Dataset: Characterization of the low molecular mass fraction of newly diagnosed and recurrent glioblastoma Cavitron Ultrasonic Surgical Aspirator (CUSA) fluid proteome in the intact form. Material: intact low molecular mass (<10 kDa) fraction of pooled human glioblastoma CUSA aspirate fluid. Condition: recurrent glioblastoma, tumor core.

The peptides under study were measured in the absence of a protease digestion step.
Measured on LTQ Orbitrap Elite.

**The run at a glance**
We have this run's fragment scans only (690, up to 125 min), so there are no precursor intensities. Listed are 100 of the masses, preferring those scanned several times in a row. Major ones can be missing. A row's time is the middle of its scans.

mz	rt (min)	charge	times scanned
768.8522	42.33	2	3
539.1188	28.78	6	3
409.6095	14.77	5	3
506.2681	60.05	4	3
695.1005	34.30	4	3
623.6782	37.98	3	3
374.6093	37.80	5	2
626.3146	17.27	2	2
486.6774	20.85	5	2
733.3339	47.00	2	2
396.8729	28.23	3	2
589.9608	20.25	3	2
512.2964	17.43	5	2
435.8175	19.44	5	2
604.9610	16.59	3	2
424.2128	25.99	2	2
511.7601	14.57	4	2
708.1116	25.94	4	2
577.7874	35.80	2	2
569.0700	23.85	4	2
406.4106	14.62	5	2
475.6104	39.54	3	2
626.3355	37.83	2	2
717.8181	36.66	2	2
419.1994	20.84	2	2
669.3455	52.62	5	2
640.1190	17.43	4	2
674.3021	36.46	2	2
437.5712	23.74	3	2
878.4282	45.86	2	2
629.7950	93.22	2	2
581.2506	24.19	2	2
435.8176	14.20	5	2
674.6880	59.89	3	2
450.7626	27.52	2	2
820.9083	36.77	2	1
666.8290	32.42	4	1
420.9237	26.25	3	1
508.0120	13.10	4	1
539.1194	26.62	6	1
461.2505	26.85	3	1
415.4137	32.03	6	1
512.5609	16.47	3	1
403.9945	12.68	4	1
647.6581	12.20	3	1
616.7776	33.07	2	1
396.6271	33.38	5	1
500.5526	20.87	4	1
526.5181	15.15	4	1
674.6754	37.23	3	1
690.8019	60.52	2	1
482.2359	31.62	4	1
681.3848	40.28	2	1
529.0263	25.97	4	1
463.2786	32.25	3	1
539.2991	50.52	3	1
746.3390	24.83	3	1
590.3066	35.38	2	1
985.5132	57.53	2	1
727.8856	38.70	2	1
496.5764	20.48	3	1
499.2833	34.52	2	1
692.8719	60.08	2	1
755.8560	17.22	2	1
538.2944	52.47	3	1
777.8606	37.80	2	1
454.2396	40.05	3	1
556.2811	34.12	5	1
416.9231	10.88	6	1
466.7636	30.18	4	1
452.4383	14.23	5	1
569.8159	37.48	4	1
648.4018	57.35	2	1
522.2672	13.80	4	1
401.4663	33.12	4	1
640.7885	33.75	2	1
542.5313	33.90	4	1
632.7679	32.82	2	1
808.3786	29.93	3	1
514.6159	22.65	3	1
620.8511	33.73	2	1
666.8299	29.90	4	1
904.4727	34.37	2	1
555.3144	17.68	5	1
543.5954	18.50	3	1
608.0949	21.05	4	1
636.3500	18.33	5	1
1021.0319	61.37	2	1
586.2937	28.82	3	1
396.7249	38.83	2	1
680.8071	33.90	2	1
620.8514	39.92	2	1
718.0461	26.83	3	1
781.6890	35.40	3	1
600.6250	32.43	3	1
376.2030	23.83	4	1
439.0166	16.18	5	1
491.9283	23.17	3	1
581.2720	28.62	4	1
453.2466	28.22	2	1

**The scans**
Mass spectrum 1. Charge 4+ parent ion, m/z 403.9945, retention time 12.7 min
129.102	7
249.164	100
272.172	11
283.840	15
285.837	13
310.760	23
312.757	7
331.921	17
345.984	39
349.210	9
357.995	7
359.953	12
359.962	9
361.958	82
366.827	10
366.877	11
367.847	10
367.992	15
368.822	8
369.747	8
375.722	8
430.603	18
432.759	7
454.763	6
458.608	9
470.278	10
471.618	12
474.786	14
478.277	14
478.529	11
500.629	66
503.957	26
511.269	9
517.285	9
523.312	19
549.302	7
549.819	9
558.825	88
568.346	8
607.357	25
Peak labels:
y2	272.172
y4++	249.164
y8++	474.786
y9++	523.312
y9+++	349.210
y13+++	471.618
y14+++	500.629
y14++++	375.722
b6	568.346
b11++	558.825
b12++	607.357
b11-H2O++	549.819
internal PPKPE	549.302
Candidates: {"LSAKPAPPKPEPKPR": "75%", "LSAKPAPPKPEPRPK": "20%"}
More than one sequence is compatible with the scan.
Protein: High mobility group nucleosome-binding domain-containing protein 3 (HMGN3, Q15651), if the peptide is right

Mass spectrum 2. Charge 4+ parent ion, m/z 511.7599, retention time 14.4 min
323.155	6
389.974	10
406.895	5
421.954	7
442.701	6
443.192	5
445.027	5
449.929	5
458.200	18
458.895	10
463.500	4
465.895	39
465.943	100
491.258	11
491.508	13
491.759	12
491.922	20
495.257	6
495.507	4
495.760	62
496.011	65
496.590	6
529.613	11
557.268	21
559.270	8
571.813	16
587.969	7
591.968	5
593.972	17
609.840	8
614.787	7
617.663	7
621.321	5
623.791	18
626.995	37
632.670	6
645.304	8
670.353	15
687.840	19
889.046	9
Peak labels:
y5	645.304
y5++	323.155
y9++	559.270
y10++	623.791
y11++	687.840
y11+++	458.895
y12+++	496.590
y13+++	529.613
b4	458.200
b5	557.268
b6	670.353
b10++	571.813
b15+++	593.972
b16+++	626.995
y7-H2O++	442.701
y7-NH3++	443.192
y10-H2O++	614.787
precursor-CH4SO++++	495.760
precursor-CH4SO++++ isotope	496.011
Candidates: {"RDGEVIKESKQEHKDVM[+15.9949]": "95%"}
Protein: Glial fibrillary acidic protein (GFAP, P14136)

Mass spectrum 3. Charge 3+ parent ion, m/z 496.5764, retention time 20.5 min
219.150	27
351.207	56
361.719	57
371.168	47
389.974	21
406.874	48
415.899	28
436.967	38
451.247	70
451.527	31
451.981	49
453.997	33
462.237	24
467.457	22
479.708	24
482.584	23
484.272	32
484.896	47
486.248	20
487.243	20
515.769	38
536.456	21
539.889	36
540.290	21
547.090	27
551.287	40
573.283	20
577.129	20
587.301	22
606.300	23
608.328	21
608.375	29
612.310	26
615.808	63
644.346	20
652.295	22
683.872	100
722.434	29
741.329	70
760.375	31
Peak labels:
y5++	351.207
y7++	451.247
y8++	515.769
y9++	551.287
y10++	615.808
Candidates: {"QEEAEAEERRLQ": "90%"}
Protein: Neurosecretory protein VGF (VGF, O15240)

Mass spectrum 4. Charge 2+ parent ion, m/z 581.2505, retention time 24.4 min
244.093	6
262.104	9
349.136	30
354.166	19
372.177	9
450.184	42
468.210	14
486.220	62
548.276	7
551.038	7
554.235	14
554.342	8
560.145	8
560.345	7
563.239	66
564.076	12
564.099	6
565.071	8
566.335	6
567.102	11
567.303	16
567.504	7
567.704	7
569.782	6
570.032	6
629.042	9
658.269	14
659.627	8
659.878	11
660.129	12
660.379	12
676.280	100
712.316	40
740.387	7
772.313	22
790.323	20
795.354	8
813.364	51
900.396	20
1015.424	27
Peak labels:
y2	262.104
y3	349.136
y4	450.184
y6	676.280
y7	790.323
b3	372.177
b4	486.220
b6	712.316
b7	813.364
b8	900.396
b9	1015.424
y2-H2O	244.093
y6-H2O	658.269
y7-H2O	772.313
b3-H2O	354.166
b4-H2O	468.210
b7-H2O	795.354
Candidates: {"EIENPETSDQ": "99%"}
Protein: Glycophorin-A (GYPA, P02724)

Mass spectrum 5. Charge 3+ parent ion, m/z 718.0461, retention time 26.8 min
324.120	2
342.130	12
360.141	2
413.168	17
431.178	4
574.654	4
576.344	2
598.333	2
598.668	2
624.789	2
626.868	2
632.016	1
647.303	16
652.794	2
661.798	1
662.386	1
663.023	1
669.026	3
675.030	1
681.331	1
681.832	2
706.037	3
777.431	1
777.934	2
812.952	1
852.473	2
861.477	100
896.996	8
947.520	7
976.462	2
Peak labels:
y11++	576.344
y12++	626.868
y13++	662.386
y15++	777.431
y16++	812.952
y17++	861.477
y18++	896.996
y18+++	598.333
y19++	947.520
y19+++	632.016
y20+++	675.030
b3	360.141
b4	431.178
y17-H2O++	852.473
b3-H2O	342.130
b4-H2O	413.168
y18+++ isotope	598.668
y15++ isotope	777.934
Candidates: {"[+42.0106]-SETAPAETATPAPVEKSPAKK": "90%"}
Protein: Histone H1.5 (H1-5, P16401)

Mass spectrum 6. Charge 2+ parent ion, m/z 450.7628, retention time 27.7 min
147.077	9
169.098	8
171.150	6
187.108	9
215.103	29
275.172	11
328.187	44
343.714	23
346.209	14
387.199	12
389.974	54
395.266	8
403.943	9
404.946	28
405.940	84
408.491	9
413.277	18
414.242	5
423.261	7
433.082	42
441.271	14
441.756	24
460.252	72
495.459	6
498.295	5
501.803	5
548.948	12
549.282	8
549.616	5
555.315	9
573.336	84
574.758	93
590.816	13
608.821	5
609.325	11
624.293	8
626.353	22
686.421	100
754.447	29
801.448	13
Peak labels:
y1	147.077
y2	275.172
y3	346.209
y4	460.252
y5	573.336
y6	686.421
y6++	343.714
y7	801.448
b2	215.103
b3	328.187
b4	441.271
b5	555.315
b6	626.353
b7	754.447
b4-H2O	423.261
b6-NH3	609.325
a2	187.108
a4	413.277
precursor-H2O++	441.756
Candidates: {"VDIINAKQ": "99%"}
Protein: Triosephosphate isomerase (TPI1, P60174)

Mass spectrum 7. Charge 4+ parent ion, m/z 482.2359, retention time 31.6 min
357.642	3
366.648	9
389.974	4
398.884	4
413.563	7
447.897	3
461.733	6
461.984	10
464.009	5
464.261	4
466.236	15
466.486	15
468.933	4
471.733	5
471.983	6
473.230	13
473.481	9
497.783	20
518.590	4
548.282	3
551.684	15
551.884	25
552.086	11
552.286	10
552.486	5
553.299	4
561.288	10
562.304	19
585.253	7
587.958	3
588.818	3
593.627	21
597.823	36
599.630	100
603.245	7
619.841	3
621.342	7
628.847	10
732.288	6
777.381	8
Peak labels:
y8++	497.783
y9++	562.304
y10++	597.823
y10+++	398.884
y11+++	447.897
y13++	777.381
y13+++	518.590
y14+++	561.288
y15+++	599.630
b5	585.253
b6	732.288
b6++	366.648
y9-H2O++	553.299
y10-H2O++	588.818
b6-H2O++	357.642
precursor-CH4SO++++	466.236
precursor-CH4SO++++ isotope	466.486
Candidates: {"[+42.0106]-SDKPDM[+15.9949]AEIEKFDKSK": "90%"}
Protein: Thymosin beta-4 (TMSB4X, P62328)

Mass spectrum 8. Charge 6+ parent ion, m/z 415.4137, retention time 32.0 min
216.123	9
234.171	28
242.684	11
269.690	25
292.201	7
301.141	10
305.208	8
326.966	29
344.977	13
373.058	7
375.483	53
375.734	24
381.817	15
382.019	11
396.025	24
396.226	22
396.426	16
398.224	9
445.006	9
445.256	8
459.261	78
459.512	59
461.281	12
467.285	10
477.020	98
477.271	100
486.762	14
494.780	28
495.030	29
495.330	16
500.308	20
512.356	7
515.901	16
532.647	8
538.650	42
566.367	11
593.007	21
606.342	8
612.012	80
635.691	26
Peak labels:
y12+++	467.285
y13+++	500.308
y14+++	538.650
y15+++	593.007
y16+++	612.012
y17+++	635.691
b5	512.356
b6++	292.201
b5-NH3	495.330
b6-NH3	566.367
b10-NH3++	486.762
Candidates: {"KKALAAAGYDVEKNNSRIKLGLK": "65%", "KKALAAAGYDVEKNNSRIKLGIK": "25%"}
Mass alone cannot separate the I and L versions.
Protein: Histone H1.4 (H1-4, P10412) (or a close relative)

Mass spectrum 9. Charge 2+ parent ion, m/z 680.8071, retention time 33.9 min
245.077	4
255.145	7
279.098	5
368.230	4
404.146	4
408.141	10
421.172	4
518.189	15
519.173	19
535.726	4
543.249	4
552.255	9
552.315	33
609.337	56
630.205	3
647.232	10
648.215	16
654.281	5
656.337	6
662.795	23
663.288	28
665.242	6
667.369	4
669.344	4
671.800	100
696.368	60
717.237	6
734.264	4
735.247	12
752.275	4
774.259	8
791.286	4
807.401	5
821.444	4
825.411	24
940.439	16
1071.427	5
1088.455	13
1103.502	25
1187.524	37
Peak labels:
y2	255.145
y3	368.230
y5	552.315
y6	609.337
y7	696.368
y8	825.411
y9	940.439
y10	1103.502
y10++	552.255
b3	421.172
b5	665.242
b6	752.275
y8-H2O	807.401
y10-H2O++	543.249
b3-NH3	404.146
b4-H2O	518.189
b4-NH3	519.173
b5-H2O	647.232
b5-NH3	648.215
b6-H2O	734.264
b6-NH3	735.247
b7-H2O	791.286
b10-H2O	1088.455
b11-H2O	1187.524
precursor-H2O++	671.800
internal DE	245.077
internal YD	279.098
internal EYD	408.141
Candidates: {"QEYDESGPSIVH": "99%"}
Protein: Actin, cytoplasmic 1 (ACTB, P60709) (or a close relative)

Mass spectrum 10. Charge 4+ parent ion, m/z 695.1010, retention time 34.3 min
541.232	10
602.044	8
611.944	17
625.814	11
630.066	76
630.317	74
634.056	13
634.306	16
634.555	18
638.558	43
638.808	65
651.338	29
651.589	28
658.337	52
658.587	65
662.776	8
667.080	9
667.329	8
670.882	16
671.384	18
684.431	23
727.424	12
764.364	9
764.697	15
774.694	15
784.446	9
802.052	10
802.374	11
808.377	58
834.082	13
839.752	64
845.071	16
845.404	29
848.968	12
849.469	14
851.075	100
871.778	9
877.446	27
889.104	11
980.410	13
Peak labels:
y8	980.410
y9++	541.232
y11++	662.776
y20+++	774.694
y21+++	808.377
y22+++	851.075
y22++++	638.558
b6	684.431
b12++	670.882
b13++	727.424
b14++	784.446
b15++	848.968
b22+++	839.752
b23+++	877.446
y22++++ isotope	638.808
b12++ isotope	671.384
b15++ isotope	849.469
Candidates: {"LIKTVETRDGQVINETSQHHDDLE": "90%"}
Protein: Vimentin (VIM, P08670)

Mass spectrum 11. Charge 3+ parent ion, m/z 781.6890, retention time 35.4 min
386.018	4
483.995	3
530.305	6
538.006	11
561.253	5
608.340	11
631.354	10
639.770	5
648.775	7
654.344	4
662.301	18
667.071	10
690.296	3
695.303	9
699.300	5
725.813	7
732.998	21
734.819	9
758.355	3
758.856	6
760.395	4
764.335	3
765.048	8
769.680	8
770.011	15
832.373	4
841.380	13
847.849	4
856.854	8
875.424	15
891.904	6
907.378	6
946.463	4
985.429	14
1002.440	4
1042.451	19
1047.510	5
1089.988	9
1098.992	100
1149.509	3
Peak labels:
y4	530.305
y5	631.354
y6	760.395
y7	875.424
y8	946.463
y9	1047.510
y14++	841.380
y15++	891.904
b5	561.253
b6	662.301
b9	1002.440
b10	1149.509
b11++	648.775
b12++	699.300
b13++	734.819
b15++	856.854
b16++	907.378
b17++	985.429
b18++	1042.451
b19++	1098.992
y14-H2O++	832.373
b11-H2O++	639.770
b12-H2O++	690.296
b13-H2O++	725.813
b15-H2O++	847.849
b19-H2O++	1089.988
Candidates: {"KESSETPDQFM[+15.9949]TADETRNLQ": "99%"}
Protein: CD44 antigen (CD44, P16070)

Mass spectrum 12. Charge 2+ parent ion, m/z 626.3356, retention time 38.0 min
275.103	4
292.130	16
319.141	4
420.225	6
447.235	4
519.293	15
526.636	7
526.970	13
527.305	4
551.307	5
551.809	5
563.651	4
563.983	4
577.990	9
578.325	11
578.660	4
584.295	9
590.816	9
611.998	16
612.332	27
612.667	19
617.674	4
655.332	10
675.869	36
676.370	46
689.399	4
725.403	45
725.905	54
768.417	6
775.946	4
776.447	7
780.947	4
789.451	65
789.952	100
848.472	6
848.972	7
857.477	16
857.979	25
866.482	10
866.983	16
Peak labels:
y2	319.141
y3	447.235
y4	584.295
y5	655.332
y6	768.417
y11++	590.816
Candidates: {"AGVANALAHKYH": "90%"}
Protein: Hemoglobin subunit beta (HBB, P68871) (or a close relative)

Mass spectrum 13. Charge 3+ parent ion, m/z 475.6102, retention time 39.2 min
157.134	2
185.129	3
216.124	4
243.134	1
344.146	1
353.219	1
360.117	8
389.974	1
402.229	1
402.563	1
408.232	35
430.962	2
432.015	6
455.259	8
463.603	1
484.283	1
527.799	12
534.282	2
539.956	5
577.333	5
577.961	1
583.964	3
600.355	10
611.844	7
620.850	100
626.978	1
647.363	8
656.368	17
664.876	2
Peak labels:
y8++	484.283
y9++	527.799
y10++	577.333
y11++	620.850
y12++	656.368
b2	185.129
y11-H2O++	611.844
y12-H2O++	647.363
b4-H2O	353.219
a2	157.134
Candidates: {"LASVSTVLTSKYR": "90%"}
Protein: Hemoglobin subunit alpha (HBA1, P69905) (or a close relative)

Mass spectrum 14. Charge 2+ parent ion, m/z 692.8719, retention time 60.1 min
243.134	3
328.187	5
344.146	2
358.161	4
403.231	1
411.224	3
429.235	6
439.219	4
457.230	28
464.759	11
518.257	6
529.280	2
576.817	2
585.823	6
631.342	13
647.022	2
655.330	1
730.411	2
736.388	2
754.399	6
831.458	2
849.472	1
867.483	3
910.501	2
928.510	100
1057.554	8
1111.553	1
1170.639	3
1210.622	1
Peak labels:
y3	403.231
y4	518.257
y5	631.342
y6	730.411
y7	831.458
y8	928.510
y8++	464.759
y9	1057.554
y9++	529.280
y10	1170.639
y10++	585.823
b3	328.187
b4	457.230
b6	655.330
b7	754.399
b8	867.483
b10	1111.553
b11	1210.622
y8-H2O	910.501
y10-H2O++	576.817
b4-H2O	439.219
b7-H2O	736.388
b8-H2O	849.472
a4	429.235
internal LE	243.134
internal DEV	344.146
internal DLE	358.161
Candidates: {"VDLEPTVIDEVR": "99%"}
Protein: Tubulin alpha-1A chain (TUBA1A, Q71U36) (or a close relative)

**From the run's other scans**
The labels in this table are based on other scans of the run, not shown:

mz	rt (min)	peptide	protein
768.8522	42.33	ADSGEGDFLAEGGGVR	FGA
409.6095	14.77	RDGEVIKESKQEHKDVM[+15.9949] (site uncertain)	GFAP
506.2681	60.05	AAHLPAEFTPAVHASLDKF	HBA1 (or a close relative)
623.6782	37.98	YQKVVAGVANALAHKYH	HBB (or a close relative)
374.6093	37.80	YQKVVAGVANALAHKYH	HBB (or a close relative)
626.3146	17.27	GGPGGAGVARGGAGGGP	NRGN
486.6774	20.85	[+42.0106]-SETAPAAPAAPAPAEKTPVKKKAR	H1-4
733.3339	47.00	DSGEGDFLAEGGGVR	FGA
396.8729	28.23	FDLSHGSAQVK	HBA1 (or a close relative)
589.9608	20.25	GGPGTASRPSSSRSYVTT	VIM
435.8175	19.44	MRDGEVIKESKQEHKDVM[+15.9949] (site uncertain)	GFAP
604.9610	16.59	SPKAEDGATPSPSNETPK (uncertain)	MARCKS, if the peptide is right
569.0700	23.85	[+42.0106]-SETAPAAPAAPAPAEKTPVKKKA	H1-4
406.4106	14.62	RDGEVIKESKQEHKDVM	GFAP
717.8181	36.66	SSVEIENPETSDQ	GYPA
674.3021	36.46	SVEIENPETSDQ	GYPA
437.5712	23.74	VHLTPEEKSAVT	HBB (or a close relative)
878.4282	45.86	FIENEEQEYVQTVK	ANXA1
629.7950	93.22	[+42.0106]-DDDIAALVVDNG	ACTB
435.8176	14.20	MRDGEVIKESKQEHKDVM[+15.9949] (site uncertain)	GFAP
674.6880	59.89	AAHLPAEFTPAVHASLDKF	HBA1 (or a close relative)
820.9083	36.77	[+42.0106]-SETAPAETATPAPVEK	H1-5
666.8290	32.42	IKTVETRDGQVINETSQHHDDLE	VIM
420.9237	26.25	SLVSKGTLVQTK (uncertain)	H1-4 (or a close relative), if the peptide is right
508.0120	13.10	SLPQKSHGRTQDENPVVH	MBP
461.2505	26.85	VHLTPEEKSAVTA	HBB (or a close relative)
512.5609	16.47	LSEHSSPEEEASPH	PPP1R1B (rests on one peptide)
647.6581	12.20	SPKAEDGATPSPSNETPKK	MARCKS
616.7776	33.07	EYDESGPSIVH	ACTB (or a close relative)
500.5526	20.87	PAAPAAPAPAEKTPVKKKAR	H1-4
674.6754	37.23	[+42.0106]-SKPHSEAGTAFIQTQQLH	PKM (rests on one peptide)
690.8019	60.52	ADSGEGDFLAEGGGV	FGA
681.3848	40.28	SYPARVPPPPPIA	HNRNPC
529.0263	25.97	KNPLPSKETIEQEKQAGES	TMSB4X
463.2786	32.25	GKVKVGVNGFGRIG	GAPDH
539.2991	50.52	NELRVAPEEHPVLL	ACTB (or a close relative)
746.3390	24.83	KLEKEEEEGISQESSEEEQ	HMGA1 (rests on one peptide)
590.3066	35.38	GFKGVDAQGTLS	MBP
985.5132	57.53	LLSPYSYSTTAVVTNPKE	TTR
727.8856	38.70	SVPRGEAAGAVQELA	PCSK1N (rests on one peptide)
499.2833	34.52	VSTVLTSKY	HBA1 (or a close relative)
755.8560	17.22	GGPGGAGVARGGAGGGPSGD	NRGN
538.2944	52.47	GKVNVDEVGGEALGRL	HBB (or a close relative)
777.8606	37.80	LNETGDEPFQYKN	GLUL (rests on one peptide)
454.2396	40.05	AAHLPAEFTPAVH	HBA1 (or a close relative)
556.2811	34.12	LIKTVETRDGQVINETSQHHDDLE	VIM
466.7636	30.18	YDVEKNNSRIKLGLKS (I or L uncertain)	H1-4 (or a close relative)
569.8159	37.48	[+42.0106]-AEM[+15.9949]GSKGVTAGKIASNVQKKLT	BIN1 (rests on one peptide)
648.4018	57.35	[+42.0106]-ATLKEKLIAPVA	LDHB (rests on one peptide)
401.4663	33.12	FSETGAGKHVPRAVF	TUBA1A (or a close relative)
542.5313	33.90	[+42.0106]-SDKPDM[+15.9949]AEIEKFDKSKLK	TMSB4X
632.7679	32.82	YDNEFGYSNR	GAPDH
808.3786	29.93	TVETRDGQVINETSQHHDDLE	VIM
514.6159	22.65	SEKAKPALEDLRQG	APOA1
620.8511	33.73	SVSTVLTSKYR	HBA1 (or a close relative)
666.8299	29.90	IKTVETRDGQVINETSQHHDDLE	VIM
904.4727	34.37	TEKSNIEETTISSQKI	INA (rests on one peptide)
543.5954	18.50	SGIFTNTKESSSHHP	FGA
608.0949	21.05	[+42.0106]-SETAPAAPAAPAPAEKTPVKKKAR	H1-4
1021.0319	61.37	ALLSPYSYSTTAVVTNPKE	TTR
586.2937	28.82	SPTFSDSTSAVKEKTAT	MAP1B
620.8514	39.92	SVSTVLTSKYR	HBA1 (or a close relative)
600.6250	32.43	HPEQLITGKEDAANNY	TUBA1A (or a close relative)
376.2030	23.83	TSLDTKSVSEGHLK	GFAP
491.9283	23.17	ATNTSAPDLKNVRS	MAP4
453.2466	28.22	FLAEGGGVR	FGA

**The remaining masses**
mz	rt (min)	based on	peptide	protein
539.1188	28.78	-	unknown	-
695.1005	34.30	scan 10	LIKTVETRDGQVINETSQHHDDLE	VIM
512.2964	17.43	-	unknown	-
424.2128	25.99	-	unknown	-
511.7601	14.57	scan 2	RDGEVIKESKQEHKDVM[+15.9949]	GFAP
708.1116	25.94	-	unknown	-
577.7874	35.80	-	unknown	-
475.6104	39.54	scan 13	LASVSTVLTSKYR	HBA1 (or a close relative)
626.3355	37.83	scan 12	AGVANALAHKYH	HBB (or a close relative)
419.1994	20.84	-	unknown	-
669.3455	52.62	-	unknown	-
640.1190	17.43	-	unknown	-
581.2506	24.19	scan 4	EIENPETSDQ	GYPA
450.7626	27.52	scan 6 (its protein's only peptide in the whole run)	VDIINAKQ	TPI1 (rests on one peptide)
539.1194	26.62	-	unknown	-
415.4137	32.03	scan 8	KKALAAAGYDVEKNNSRIKLGLK (I or L uncertain)	H1-4 (or a close relative)
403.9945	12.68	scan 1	LSAKPAPPKPEPKPR (uncertain)	HMGN3, if the peptide is right
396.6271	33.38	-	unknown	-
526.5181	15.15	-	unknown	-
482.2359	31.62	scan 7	[+42.0106]-SDKPDM[+15.9949]AEIEKFDKSK	TMSB4X
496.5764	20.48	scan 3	QEEAEAEERRLQ	VGF
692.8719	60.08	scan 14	VDLEPTVIDEVR	TUBA1A (or a close relative)
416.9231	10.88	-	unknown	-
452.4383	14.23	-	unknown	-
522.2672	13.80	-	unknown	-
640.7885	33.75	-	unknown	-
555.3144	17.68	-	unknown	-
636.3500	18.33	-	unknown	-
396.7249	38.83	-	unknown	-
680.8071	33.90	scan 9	QEYDESGPSIVH	ACTB (or a close relative)
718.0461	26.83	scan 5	[+42.0106]-SETAPAETATPAPVEKSPAKK	H1-5
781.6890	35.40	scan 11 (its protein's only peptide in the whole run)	KESSETPDQFM[+15.9949]TADETRNLQ	CD44 (rests on one peptide)
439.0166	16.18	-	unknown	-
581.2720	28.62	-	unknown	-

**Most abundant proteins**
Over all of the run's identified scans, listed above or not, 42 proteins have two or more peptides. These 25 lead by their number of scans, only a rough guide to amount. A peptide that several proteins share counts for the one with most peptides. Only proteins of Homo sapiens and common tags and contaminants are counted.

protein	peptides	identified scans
Hemoglobin subunit beta (HBB, P68871)	19	211
Histone H1.4 (H1-4, P10412)	31	42
Glial fibrillary acidic protein (GFAP, P14136)	21	42
Hemoglobin subunit alpha (HBA1, P69905)	21	33
Vimentin (VIM, P08670)	16	24
Myelin basic protein (MBP, P02686)	15	19
Fibrinogen alpha chain (FGA, P02671)	13	18
Tubulin alpha-1A chain (TUBA1A, Q71U36) (or a close relative)	14	16
Thymosin beta-4 (TMSB4X, P62328)	10	14
Actin, cytoplasmic 1 (ACTB, P60709)	12	13
Glycophorin-A (GYPA, P02724)	4	7
Histone H1.5 (H1-5, P16401)	6	6
Neurogranin (NRGN, Q92686)	5	6
Myristoylated alanine-rich C-kinase substrate (MARCKS, P29966)	4	6
Glyceraldehyde-3-phosphate dehydrogenase (GAPDH, P04406)	5	5
Microtubule-associated protein 4 (MAP4, P27816)	5	5
Dihydropyrimidinase-related protein 2 (DPYSL2, Q16555)	4	5
Annexin A1 (ANXA1, P04083)	4	5
Apolipoprotein A-I (APOA1, P02647)	4	5
Elongation factor 1-alpha 1 (EEF1A1, P68104) (or a close relative)	3	5
Tubulin beta-3 chain (TUBB3, Q13509) (or a close relative)	3	4
Macrophage migration inhibitory factor (MIF, P14174)	3	4
Transthyretin (TTR, P02766)	2	4
Hemoglobin subunit alpha (HBA, P01966, Bos taurus), a common contaminant	2	3
Apolipoprotein A-II (APOA2, P02652)	2	2